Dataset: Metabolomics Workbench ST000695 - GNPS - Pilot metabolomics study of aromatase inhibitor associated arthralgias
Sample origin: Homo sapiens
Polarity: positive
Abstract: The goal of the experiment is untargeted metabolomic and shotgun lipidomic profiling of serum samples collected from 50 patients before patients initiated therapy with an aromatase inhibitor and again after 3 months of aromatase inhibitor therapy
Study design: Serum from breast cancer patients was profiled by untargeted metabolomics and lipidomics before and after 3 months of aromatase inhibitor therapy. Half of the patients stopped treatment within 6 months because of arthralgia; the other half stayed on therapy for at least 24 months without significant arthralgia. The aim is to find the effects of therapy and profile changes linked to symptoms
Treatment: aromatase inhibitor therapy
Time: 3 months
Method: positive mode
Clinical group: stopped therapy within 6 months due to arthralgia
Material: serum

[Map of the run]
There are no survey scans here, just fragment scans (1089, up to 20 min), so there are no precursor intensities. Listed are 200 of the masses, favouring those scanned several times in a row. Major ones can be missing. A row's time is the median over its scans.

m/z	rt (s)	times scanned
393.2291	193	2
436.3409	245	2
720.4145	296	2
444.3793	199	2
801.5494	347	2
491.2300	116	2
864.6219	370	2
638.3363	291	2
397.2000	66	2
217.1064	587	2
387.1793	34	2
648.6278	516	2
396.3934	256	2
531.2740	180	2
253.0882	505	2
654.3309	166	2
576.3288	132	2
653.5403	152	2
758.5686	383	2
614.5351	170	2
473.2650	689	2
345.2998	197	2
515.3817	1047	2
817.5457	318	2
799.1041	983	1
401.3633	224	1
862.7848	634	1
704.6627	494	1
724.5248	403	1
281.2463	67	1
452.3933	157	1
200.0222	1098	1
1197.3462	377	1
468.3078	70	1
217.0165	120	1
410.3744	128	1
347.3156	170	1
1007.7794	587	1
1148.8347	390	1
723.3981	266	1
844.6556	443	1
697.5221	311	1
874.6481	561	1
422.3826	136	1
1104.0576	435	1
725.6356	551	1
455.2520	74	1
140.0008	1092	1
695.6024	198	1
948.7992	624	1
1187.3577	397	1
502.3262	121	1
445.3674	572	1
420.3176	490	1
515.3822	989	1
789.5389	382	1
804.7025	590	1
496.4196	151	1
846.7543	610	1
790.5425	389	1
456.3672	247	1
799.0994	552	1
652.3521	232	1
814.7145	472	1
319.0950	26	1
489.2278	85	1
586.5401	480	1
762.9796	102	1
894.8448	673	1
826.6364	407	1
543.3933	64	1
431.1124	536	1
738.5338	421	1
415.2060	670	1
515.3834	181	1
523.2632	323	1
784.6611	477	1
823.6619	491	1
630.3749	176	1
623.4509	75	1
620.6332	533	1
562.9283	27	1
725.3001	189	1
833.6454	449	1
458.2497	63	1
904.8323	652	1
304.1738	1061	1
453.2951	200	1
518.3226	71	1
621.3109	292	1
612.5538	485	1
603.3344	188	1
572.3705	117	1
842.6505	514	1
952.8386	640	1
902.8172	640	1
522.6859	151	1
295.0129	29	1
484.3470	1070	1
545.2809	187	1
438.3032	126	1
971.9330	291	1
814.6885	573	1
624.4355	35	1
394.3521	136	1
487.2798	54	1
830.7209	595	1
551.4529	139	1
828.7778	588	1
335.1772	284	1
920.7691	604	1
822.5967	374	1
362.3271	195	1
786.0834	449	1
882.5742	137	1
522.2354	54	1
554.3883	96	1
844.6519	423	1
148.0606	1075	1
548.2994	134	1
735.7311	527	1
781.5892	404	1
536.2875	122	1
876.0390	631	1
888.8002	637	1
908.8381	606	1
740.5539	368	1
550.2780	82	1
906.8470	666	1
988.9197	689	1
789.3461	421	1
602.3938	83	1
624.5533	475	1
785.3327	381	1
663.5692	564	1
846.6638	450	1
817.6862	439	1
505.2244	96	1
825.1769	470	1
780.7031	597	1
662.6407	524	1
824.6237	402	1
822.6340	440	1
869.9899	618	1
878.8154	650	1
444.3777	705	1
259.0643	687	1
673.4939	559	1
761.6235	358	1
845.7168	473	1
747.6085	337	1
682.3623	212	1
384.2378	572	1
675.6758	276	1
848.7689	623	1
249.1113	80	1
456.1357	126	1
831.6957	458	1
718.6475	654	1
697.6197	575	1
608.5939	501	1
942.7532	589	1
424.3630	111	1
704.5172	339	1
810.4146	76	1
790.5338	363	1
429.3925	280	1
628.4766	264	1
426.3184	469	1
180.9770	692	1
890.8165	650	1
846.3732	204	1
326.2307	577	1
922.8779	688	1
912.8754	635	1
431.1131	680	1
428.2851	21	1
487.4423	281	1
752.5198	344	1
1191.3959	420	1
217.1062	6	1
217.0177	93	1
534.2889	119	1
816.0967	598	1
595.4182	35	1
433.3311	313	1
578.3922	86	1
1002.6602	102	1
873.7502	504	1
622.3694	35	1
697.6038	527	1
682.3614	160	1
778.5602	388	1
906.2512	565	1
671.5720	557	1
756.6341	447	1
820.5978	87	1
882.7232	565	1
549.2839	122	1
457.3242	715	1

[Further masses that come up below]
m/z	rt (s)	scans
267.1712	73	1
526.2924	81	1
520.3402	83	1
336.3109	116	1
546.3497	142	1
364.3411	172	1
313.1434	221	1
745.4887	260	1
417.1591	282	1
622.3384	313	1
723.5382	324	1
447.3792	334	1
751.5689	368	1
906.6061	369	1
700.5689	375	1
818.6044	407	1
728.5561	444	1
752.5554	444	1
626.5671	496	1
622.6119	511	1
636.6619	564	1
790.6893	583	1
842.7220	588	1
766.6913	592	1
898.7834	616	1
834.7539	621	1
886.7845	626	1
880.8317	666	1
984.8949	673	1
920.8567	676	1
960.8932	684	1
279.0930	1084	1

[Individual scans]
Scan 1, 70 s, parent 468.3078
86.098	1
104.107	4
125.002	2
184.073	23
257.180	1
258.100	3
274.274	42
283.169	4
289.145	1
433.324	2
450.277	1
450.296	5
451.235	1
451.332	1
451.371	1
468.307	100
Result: lysophosphatidylcholine; LPC 14:0; C22H46NO7P; [M+H]+. Branching and the place of the chain on the backbone are not determined.
Fragment ions:
  m/z 104.107 C5H14NO+
  m/z 184.073 C5H15NO4P+
  m/z 274.274 C16H36NO2+
  m/z 283.169 C12H28O5P+
  m/z 450.296 C22H45NO6P+ (loss of H2O)
  m/z 468.307 C22H47NO7P+ precursor

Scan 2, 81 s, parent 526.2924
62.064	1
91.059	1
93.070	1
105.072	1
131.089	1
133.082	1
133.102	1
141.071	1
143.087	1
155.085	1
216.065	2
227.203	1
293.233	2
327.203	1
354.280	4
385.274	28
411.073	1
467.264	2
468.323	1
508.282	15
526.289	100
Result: lysophosphatidylethanolamine; LPE 22:6; C27H44NO7P; [M+H]+.
Fragment ions:
  m/z 385.274 C25H37O3+
  m/z 508.282 C27H43NO6P+ (loss of H2O)
  m/z 526.289 C27H45NO7P+ precursor

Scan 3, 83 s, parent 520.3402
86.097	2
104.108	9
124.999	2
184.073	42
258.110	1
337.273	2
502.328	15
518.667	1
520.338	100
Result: [M+H]+ of LPC 18:2, C26H50NO7P (rule-based lipid annotation).
Fragment ions:
  m/z 86.097 C5H12N+
  m/z 104.108 C5H14NO+
  m/z 124.999 C2H6O4P+
  m/z 184.073 C5H15NO4P+
  m/z 337.273 C21H37O3+
  m/z 502.328 C26H49NO6P+ (loss of H2O)
  m/z 520.338 C26H51NO7P+ precursor

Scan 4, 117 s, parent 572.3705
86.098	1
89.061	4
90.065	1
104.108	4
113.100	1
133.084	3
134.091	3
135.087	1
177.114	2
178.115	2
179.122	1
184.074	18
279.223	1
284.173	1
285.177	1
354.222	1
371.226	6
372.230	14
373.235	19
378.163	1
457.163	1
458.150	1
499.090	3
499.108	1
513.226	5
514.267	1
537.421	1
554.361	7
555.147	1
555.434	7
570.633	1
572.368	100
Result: Fragments are those of a lysophosphatidylcholine. Mass fits LPC 22:4, C30H54NO7P, as [M+H]+.
Fragment ions:
  m/z 104.108 C5H14NO+
  m/z 184.074 C5H15NO4P+
  m/z 354.222 C19H33NO3P+
  m/z 372.230 C19H35NO4P+
  m/z 373.235 C16H38O7P+
  m/z 554.361 C30H53NO6P+ (loss of H2O)
  m/z 572.368 C30H55NO7P+ precursor

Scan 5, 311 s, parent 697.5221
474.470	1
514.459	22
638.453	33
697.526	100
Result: Lipid SM 32:1;O2 (C37H75N2O6P, [M+Na]+); chains and positions are not fixed.
Fragment ions:
  m/z 638.453 C34H66NNaO6P+ (loss of C3H9N)
  m/z 697.526 C37H75N2NaO6P+ precursor

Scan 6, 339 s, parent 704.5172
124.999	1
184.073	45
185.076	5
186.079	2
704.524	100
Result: Level 3: PC 30:1 | C38H74NO8P | [M+H]+.
Fragment ions:
  m/z 184.073 C5H15NO4P+
  m/z 704.524 C38H75NO8P+ precursor

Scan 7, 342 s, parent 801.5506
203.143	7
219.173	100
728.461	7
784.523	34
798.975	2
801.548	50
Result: Tentatively Irganox 3114, CC(C)(C)c1cc(Cn2c(=O)n(Cc3cc(C(C)(C)C)c(O)c(C(C)(C)C)c3)c(=O)n(Cc3cc(C(C)(C)C)c(O)c(C(C)(C)C)c3)c2=O)cc(C(C)(C)C)c1O (C48H69N3O6, [M+NH4]+). Class: Benzene and substituted derivatives.
Chance of each structure for C48H69N3O6 [M+NH4]+:
  66% Irganox 3114, CC(C)(C)c1cc(Cn2c(=O)n(Cc3cc(C(C)(C)C)c(O)c(C(C)(C)C)c3)c(=O)n(Cc3cc(C(C)(C)C)c(O)c(C(C)(C)C)c3)c2=O)cc(C(C)(C)C)c1O
  34% not listed
Fragment ions:
  m/z 203.143 C14H19O+
  m/z 219.173 C15H23O+
  m/z 728.461 C44H62N3O6+ (loss of C4H11N)
  m/z 784.523 C48H70N3O6+ (loss of NH3)
  m/z 801.548 C48H73N4O6+ precursor

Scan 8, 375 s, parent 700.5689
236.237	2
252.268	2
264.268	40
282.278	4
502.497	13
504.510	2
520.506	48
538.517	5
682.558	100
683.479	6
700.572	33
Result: HexCer 18:1;O2/16:0, C40H77NO8, [M+H]+; hexosylceramide by its class-specific fragments.
Fragment ions:
  m/z 264.268 C18H34N+
  m/z 502.497 C34H64NO+
  m/z 520.506 C34H66NO2+
  m/z 538.517 C34H68NO3+
  m/z 682.558 C40H76NO7+ (loss of H2O)
  m/z 700.572 C40H78NO8+ precursor

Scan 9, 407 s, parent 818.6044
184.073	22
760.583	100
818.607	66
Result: A weak lead: PC O-40:7, C48H84NO7P, [M+H]+.
Fragment ions:
  m/z 184.073 C5H15NO4P+
  m/z 818.607 C48H85NO7P+ precursor

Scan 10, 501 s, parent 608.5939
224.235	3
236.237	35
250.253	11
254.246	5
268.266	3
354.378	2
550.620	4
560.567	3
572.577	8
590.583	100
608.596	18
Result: A weak lead: Cer 39:1;O2, C39H77NO3, [M+H]+.
Fragment ions:
  m/z 236.237 C16H30N+
  m/z 250.253 C17H32N+
  m/z 254.246 C16H32NO+
  m/z 572.577 C39H74NO+ (loss of 2 H2O)
  m/z 590.583 C39H76NO2+ (loss of H2O)
  m/z 608.596 C39H78NO3+ precursor

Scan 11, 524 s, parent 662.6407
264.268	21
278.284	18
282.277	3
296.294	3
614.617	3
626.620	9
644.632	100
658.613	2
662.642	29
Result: A weak lead: Cer 43:2;O2, C43H83NO3, [M+H]+.
Fragment ions:
  m/z 264.268 C18H34N+
  m/z 278.284 C19H36N+
  m/z 626.620 C43H80NO+ (loss of 2 H2O)
  m/z 644.632 C43H82NO2+ (loss of H2O)
  m/z 662.642 C43H84NO3+ precursor

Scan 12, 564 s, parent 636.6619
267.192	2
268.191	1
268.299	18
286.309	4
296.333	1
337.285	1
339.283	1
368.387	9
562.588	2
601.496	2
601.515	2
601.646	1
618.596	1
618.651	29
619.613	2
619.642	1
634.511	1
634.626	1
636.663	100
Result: [M+H]+ of C42H85NO2; a weak lead is N-[(2S,3R)-3-hydroxyoctadecan-2-yl]tetracosanamide, CCCCCCCCCCCCCCCCCCCCCCCC(=O)NC(C)C(O)CCCCCCCCCCCCCCC or something close to it.
Fragment ions:
  m/z 268.299 C18H38N+
  m/z 286.309 C18H40NO+
  m/z 368.387 C24H50NO+
  m/z 618.651 C42H84NO+ (loss of H2O)
  m/z 636.663 C42H86NO2+ precursor

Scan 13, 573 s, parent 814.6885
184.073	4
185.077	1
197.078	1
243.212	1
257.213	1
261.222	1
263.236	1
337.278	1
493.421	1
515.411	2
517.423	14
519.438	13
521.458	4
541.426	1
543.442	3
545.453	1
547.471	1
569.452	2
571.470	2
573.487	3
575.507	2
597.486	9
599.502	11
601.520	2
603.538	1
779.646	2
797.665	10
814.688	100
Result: triacylglycerol; TG 48:5; C51H88O6; [M+NH4]+. Only the total of carbons and double bonds is known.
Fragment ions:
  m/z 257.213 C15H29O3+
  m/z 261.222 C18H29O+
  m/z 263.236 C18H31O+
  m/z 515.411 C33H55O4+
  m/z 517.423 C33H57O4+
  m/z 519.438 C33H59O4+
  m/z 521.458 C33H61O4+
  m/z 541.426 C35H57O4+
  m/z 543.442 C35H59O4+
  m/z 545.453 C35H61O4+
  m/z 547.471 C35H63O4+
  m/z 571.470 C37H63O4+
  m/z 573.487 C37H65O4+
  m/z 575.507 C37H67O4+
  m/z 597.486 C39H65O4+
  m/z 599.502 C39H67O4+
  m/z 601.520 C39H69O4+
  m/z 603.538 C39H71O4+
  m/z 797.665 C51H89O6+ (loss of NH3)
  m/z 814.688 C51H92NO6+ precursor

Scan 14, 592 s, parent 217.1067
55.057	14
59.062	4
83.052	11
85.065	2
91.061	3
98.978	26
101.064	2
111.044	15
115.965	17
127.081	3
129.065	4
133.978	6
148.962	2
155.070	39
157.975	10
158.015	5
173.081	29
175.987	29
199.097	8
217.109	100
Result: [M+H]+ of C10H16O5; probably Lactone G (AA-DEG), O=C1CCCCC(=O)OCCOCCO1 or a near isomer.

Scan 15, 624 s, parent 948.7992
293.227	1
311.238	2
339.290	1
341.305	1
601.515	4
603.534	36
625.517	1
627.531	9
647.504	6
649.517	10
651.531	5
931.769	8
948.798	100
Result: [M+NH4]+ of TG 58:8, C61H102O6 (rule-based lipid annotation).
Fragment ions:
  m/z 311.238 C22H31O+
  m/z 601.515 C39H69O4+
  m/z 603.534 C39H71O4+
  m/z 627.531 C41H71O4+
  m/z 647.504 C43H67O4+
  m/z 649.517 C43H69O4+
  m/z 651.531 C43H71O4+
  m/z 931.769 C61H103O6+ (loss of NH3)
  m/z 948.798 C61H106NO6+ precursor

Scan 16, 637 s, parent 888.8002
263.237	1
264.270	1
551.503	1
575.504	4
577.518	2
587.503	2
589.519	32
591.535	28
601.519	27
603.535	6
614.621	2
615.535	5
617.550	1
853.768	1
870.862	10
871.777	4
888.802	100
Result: Lipid: TG 53:3 (C56H102O6, [M+NH4]+).
Fragment ions:
  m/z 264.270 C18H34N+
  m/z 575.504 C37H67O4+
  m/z 577.518 C37H69O4+
  m/z 587.503 C38H67O4+
  m/z 589.519 C38H69O4+
  m/z 591.535 C38H71O4+
  m/z 601.519 C39H69O4+
  m/z 603.535 C39H71O4+
  m/z 614.621 C42H80NO+
  m/z 615.535 C40H71O4+
  m/z 871.777 C56H103O6+ (loss of NH3)
  m/z 888.802 C56H106NO6+ precursor

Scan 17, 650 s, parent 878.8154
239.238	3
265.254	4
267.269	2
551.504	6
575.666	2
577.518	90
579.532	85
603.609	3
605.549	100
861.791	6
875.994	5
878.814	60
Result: Lipid: TG 52:1 (C55H104O6, [M+NH4]+).
Fragment ions:
  m/z 551.504 C35H67O4+
  m/z 577.518 C37H69O4+
  m/z 579.532 C37H71O4+
  m/z 605.549 C39H73O4+
  m/z 861.791 C55H105O6+ (loss of NH3)
  m/z 878.814 C55H108NO6+ precursor

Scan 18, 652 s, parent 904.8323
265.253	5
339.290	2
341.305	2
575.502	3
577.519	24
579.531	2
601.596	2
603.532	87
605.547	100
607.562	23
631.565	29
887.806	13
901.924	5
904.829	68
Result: [M+NH4]+ of TG 54:2, C57H106O6 (rule-based lipid annotation).
Fragment ions:
  m/z 265.253 C18H33O+
  m/z 577.519 C37H69O4+
  m/z 603.532 C39H71O4+
  m/z 605.547 C39H73O4+
  m/z 607.562 C39H75O4+
  m/z 631.565 C41H75O4+
  m/z 887.806 C57H107O6+ (loss of NH3)
  m/z 904.829 C57H110NO6+ precursor

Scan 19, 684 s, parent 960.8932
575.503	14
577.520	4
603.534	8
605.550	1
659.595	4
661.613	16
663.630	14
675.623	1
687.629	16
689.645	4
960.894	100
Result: Level 3: TG 58:2 | C61H114O6 | [M+NH4]+.
Fragment ions:
  m/z 575.503 C37H67O4+
  m/z 577.520 C37H69O4+
  m/z 603.534 C39H71O4+
  m/z 605.550 C39H73O4+
  m/z 659.595 C43H79O4+
  m/z 661.613 C43H81O4+
  m/z 663.630 C43H83O4+
  m/z 687.629 C45H83O4+
  m/z 689.645 C45H85O4+
  m/z 960.894 C61H118NO6+ precursor

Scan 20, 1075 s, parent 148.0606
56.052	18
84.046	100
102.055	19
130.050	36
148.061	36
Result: Best structure, with high confidence: glutamic acid, NC(CCC(=O)O)C(=O)O (C5H9NO4, [M+H]+). Class: Carboxylic acids and derivatives.
Chance of each structure for C5H9NO4 [M+H]+:
  94% glutamic acid, NC(CCC(=O)O)C(=O)O
  6% not listed
Fragment ions:
  m/z 84.046 C4H6NO+ (loss of CH2O2 + H2O)
  m/z 102.055 C4H8NO2+ (loss of CH2O2)
  m/z 130.050 C5H8NO3+ (loss of H2O)
  m/z 148.061 C5H10NO4+ precursor

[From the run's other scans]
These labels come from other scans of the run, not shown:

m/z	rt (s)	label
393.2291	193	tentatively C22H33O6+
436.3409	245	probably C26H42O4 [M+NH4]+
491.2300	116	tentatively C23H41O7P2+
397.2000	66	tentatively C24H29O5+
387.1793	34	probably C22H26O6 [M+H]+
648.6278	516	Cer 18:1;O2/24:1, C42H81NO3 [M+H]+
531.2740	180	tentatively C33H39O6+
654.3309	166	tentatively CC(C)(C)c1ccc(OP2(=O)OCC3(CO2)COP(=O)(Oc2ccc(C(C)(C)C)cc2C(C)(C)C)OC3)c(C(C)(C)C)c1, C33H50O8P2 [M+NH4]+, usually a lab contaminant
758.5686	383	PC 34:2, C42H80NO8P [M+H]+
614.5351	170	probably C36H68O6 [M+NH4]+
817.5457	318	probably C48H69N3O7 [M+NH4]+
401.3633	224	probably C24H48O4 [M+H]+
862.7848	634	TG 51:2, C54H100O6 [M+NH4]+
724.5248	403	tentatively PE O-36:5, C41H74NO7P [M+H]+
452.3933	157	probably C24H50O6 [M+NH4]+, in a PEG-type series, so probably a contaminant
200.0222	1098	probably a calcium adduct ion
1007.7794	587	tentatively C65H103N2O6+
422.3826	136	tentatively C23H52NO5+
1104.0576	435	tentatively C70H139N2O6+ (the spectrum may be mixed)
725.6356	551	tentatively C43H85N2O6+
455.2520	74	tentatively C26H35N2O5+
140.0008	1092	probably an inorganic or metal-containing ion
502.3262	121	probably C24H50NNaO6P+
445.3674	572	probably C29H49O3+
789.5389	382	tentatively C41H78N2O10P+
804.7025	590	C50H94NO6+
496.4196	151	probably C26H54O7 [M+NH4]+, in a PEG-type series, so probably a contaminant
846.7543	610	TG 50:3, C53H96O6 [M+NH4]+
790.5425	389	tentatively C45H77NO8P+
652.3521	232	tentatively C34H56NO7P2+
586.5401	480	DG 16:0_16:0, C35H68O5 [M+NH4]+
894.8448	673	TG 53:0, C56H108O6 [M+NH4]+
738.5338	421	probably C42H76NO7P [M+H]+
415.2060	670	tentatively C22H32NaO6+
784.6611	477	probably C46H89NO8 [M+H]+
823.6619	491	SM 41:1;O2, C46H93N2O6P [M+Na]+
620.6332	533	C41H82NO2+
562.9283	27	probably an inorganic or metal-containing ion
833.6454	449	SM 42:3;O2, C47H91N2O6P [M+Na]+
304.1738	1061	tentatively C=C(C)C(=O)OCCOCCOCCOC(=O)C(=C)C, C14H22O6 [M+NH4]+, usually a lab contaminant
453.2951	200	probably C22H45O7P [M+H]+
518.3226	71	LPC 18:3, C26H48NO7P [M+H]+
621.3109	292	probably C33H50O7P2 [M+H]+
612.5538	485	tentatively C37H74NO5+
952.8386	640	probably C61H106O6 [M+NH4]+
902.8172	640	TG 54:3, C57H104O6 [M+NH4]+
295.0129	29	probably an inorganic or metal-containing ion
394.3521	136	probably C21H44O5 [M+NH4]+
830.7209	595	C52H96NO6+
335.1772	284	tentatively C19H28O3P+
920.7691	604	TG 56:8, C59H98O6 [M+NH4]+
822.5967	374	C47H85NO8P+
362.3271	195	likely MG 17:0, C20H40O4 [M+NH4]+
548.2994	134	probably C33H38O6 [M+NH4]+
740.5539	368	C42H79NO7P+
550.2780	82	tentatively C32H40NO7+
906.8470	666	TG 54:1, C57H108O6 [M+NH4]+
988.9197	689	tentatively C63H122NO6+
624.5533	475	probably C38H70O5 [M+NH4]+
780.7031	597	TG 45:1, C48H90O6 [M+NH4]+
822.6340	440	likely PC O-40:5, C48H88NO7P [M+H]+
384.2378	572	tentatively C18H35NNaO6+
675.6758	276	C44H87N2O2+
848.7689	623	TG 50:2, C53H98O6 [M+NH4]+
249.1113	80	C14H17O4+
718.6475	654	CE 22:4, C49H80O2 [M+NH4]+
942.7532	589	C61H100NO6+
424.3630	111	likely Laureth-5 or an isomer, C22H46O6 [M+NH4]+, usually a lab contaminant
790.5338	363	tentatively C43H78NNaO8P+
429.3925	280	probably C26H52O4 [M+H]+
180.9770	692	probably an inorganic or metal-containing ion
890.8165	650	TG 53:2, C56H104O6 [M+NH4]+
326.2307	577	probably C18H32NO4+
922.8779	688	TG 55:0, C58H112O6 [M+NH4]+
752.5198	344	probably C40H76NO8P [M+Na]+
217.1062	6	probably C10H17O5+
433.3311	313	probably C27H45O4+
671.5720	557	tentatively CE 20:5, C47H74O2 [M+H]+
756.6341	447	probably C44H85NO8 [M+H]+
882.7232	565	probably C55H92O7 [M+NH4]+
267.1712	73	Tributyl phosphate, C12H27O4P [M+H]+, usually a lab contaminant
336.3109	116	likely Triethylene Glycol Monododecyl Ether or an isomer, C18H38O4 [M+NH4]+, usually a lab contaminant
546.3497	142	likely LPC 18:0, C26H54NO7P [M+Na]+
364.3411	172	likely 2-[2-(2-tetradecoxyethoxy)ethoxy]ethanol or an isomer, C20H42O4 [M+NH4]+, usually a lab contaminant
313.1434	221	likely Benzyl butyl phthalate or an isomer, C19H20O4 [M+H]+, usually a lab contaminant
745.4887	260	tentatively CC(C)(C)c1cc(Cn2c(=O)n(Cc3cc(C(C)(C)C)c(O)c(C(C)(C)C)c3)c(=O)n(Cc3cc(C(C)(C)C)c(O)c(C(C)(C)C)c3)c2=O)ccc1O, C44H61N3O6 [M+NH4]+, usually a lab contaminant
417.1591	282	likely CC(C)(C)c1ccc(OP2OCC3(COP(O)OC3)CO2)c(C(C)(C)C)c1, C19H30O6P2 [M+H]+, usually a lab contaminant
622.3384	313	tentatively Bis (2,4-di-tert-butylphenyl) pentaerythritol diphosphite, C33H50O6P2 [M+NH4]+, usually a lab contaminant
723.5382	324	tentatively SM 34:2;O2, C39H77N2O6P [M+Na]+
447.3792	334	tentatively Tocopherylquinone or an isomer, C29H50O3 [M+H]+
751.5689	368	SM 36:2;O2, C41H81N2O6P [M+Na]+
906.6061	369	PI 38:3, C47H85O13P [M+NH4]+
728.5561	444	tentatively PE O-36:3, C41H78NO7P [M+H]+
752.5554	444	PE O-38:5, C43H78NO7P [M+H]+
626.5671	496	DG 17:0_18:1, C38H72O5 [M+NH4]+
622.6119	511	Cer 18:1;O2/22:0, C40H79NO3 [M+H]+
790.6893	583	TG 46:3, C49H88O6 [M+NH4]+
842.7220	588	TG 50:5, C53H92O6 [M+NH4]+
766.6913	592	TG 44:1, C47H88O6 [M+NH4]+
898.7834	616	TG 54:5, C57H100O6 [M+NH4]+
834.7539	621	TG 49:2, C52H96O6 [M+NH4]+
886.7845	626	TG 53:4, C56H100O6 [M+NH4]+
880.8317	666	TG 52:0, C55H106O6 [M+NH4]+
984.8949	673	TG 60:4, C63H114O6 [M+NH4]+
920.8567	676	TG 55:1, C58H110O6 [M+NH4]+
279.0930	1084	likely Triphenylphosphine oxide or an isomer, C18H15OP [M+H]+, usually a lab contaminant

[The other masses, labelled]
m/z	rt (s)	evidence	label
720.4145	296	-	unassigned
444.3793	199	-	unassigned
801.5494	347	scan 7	tentatively Irganox 3114, C48H69N3O6 [M+NH4]+, usually a lab contaminant
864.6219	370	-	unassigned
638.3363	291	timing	probably [M+NH4]+ of the molecule that gives 621.3109 (C33H50O7P2)
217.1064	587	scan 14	likely Lactone G (AA-DEG) or an isomer, C10H16O5 [M+H]+, usually a lab contaminant
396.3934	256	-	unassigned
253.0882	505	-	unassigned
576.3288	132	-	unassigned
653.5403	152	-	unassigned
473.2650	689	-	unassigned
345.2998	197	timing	probably [M+H]+ of the molecule that gives 362.3271 (likely MG 17:0)
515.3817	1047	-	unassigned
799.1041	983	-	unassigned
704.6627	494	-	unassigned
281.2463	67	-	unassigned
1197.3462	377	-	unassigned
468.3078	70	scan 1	LPC 14:0, C22H46NO7P [M+H]+
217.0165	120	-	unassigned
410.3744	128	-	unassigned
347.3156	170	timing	probably [M+H]+ of the molecule that gives 364.3411 (likely 2-[2-(2-tetradecoxyethoxy)ethoxy]ethanol or an isomer), usually a lab contaminant
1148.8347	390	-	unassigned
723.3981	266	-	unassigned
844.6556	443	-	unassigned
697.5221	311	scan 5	SM 32:1;O2, C37H75N2O6P [M+Na]+
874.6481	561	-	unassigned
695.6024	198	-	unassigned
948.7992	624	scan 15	TG 58:8, C61H102O6 [M+NH4]+
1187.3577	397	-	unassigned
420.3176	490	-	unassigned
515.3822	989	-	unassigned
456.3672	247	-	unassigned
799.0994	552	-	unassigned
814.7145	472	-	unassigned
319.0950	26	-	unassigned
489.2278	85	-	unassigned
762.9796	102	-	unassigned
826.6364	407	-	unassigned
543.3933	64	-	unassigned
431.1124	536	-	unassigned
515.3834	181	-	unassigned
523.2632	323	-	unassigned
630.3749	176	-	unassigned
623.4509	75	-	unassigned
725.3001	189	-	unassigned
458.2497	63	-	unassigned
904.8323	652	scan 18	TG 54:2, C57H106O6 [M+NH4]+
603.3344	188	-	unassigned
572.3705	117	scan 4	LPC 22:4, C30H54NO7P [M+H]+
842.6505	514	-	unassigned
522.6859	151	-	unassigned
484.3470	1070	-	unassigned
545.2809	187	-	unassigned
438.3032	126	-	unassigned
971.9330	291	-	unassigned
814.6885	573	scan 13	TG 48:5, C51H88O6 [M+NH4]+
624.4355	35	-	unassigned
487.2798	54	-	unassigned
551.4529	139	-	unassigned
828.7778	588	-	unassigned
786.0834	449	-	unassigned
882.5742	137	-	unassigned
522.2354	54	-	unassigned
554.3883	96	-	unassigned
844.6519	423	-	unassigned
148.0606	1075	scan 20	glutamic acid, C5H9NO4 [M+H]+
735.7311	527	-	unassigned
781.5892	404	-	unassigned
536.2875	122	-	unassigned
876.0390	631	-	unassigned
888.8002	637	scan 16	TG 53:3, C56H102O6 [M+NH4]+
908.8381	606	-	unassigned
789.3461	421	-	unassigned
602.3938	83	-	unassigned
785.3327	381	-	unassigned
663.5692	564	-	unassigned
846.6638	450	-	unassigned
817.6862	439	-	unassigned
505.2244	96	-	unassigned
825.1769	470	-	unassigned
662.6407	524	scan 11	tentatively Cer 43:2;O2, C43H83NO3 [M+H]+
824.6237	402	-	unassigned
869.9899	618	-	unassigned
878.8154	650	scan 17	TG 52:1, C55H104O6 [M+NH4]+
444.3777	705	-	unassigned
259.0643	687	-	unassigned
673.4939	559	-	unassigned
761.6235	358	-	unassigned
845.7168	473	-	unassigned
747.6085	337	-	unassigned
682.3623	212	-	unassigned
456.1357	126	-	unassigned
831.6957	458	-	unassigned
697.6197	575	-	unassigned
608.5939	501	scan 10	tentatively Cer 39:1;O2, C39H77NO3 [M+H]+
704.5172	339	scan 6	PC 30:1, C38H74NO8P [M+H]+
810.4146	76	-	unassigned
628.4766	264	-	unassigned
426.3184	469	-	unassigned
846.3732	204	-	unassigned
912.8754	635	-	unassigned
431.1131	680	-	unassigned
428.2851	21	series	likely a PEG-type polymer or detergent, one of a series 44.026 Da apart in neutral mass
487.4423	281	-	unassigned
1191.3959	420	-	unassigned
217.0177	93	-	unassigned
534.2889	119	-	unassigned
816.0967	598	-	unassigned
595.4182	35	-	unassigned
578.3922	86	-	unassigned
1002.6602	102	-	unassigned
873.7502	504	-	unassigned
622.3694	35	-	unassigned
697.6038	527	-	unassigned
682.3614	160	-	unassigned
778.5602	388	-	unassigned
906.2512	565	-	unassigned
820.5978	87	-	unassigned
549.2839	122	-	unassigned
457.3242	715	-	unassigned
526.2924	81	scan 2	LPE 22:6, C27H44NO7P [M+H]+
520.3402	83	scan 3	LPC 18:2, C26H50NO7P [M+H]+
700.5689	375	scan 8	HexCer 18:1;O2/16:0, C40H77NO8 [M+H]+
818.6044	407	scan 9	tentatively PC O-40:7, C48H84NO7P [M+H]+
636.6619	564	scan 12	tentatively N-[(2S,3R)-3-hydroxyoctadecan-2-yl]tetracosanamide or an isomer, C42H85NO2 [M+H]+
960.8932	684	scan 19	TG 58:2, C61H114O6 [M+NH4]+

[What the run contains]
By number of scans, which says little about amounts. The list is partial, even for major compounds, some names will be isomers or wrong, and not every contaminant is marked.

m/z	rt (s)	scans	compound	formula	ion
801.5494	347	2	tentatively Irganox 3114, usually a lab contaminant	C48H69N3O6	[M+NH4]+
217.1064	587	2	likely Lactone G (AA-DEG) or an isomer, usually a lab contaminant	C10H16O5	[M+H]+
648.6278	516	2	Cer 18:1;O2/24:1	C42H81NO3	[M+H]+
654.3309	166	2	tentatively CC(C)(C)c1ccc(OP2(=O)OCC3(CO2)COP(=O)(Oc2ccc(C(C)(C)C)cc2C(C)(C)C)OC3)c(C(C)(C)C)c1, usually a lab contaminant	C33H50O8P2	[M+NH4]+
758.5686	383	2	PC 34:2	C42H80NO8P	[M+H]+
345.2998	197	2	likely MG 17:0	C20H40O4	probably [M+H]+
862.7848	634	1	TG 51:2	C54H100O6	[M+NH4]+
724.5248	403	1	tentatively PE O-36:5	C41H74NO7P	[M+H]+
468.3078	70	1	LPC 14:0	C22H46NO7P	[M+H]+
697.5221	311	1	SM 32:1;O2	C37H75N2O6P	[M+Na]+
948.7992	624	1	TG 58:8	C61H102O6	[M+NH4]+
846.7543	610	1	TG 50:3	C53H96O6	[M+NH4]+
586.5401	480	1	DG 16:0_16:0	C35H68O5	[M+NH4]+
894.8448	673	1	TG 53:0	C56H108O6	[M+NH4]+
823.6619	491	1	SM 41:1;O2	C46H93N2O6P	[M+Na]+
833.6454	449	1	SM 42:3;O2	C47H91N2O6P	[M+Na]+
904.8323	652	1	TG 54:2	C57H106O6	[M+NH4]+
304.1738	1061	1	tentatively C=C(C)C(=O)OCCOCCOCCOC(=O)C(=C)C, usually a lab contaminant	C14H22O6	[M+NH4]+
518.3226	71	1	LPC 18:3	C26H48NO7P	[M+H]+
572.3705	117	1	LPC 22:4	C30H54NO7P	[M+H]+
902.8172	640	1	TG 54:3	C57H104O6	[M+NH4]+
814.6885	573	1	TG 48:5	C51H88O6	[M+NH4]+
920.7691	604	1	TG 56:8	C59H98O6	[M+NH4]+
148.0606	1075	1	glutamic acid	C5H9NO4	[M+H]+
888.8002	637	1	TG 53:3	C56H102O6	[M+NH4]+
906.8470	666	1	TG 54:1	C57H108O6	[M+NH4]+
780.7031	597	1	TG 45:1	C48H90O6	[M+NH4]+
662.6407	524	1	tentatively Cer 43:2;O2	C43H83NO3	[M+H]+
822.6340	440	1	likely PC O-40:5	C48H88NO7P	[M+H]+
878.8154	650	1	TG 52:1	C55H104O6	[M+NH4]+
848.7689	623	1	TG 50:2	C53H98O6	[M+NH4]+
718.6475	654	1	CE 22:4	C49H80O2	[M+NH4]+
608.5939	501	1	tentatively Cer 39:1;O2	C39H77NO3	[M+H]+
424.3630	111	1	likely Laureth-5 or an isomer, usually a lab contaminant	C22H46O6	[M+NH4]+
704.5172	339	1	PC 30:1	C38H74NO8P	[M+H]+
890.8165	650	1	TG 53:2	C56H104O6	[M+NH4]+
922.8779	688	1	TG 55:0	C58H112O6	[M+NH4]+
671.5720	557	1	tentatively CE 20:5	C47H74O2	[M+H]+
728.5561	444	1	tentatively PE O-36:3	C41H78NO7P	[M+H]+
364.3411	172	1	likely 2-[2-(2-tetradecoxyethoxy)ethoxy]ethanol or an isomer, usually a lab contaminant	C20H42O4	[M+NH4]+
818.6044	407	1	tentatively PC O-40:7	C48H84NO7P	[M+H]+
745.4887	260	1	tentatively CC(C)(C)c1cc(Cn2c(=O)n(Cc3cc(C(C)(C)C)c(O)c(C(C)(C)C)c3)c(=O)n(Cc3cc(C(C)(C)C)c(O)c(C(C)(C)C)c3)c2=O)ccc1O, usually a lab contaminant	C44H61N3O6	[M+NH4]+
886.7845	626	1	TG 53:4	C56H100O6	[M+NH4]+
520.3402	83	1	LPC 18:2	C26H50NO7P	[M+H]+
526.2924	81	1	LPE 22:6	C27H44NO7P	[M+H]+
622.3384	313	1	tentatively Bis (2,4-di-tert-butylphenyl) pentaerythritol diphosphite, usually a lab contaminant	C33H50O6P2	[M+NH4]+
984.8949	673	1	TG 60:4	C63H114O6	[M+NH4]+
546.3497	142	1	likely LPC 18:0	C26H54NO7P	[M+Na]+
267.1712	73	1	Tributyl phosphate, usually a lab contaminant	C12H27O4P	[M+H]+
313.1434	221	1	likely Benzyl butyl phthalate or an isomer, usually a lab contaminant	C19H20O4	[M+H]+
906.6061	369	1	PI 38:3	C47H85O13P	[M+NH4]+
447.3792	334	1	tentatively Tocopherylquinone or an isomer	C29H50O3	[M+H]+
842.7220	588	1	TG 50:5	C53H92O6	[M+NH4]+
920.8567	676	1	TG 55:1	C58H110O6	[M+NH4]+
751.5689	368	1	SM 36:2;O2	C41H81N2O6P	[M+Na]+
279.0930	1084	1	likely Triphenylphosphine oxide or an isomer, usually a lab contaminant	C18H15OP	[M+H]+
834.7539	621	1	TG 49:2	C52H96O6	[M+NH4]+
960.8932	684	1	TG 58:2	C61H114O6	[M+NH4]+
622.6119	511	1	Cer 18:1;O2/22:0	C40H79NO3	[M+H]+
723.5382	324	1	tentatively SM 34:2;O2	C39H77N2O6P	[M+Na]+
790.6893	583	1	TG 46:3	C49H88O6	[M+NH4]+
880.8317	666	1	TG 52:0	C55H106O6	[M+NH4]+
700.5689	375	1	HexCer 18:1;O2/16:0	C40H77NO8	[M+H]+
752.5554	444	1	PE O-38:5	C43H78NO7P	[M+H]+
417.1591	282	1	likely CC(C)(C)c1ccc(OP2OCC3(COP(O)OC3)CO2)c(C(C)(C)C)c1, usually a lab contaminant	C19H30O6P2	[M+H]+
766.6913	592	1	TG 44:1	C47H88O6	[M+NH4]+
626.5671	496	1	DG 17:0_18:1	C38H72O5	[M+NH4]+
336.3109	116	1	likely Triethylene Glycol Monododecyl Ether or an isomer, usually a lab contaminant	C18H38O4	[M+NH4]+
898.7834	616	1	TG 54:5	C57H100O6	[M+NH4]+
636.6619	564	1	tentatively N-[(2S,3R)-3-hydroxyoctadecan-2-yl]tetracosanamide or an isomer	C42H85NO2	[M+H]+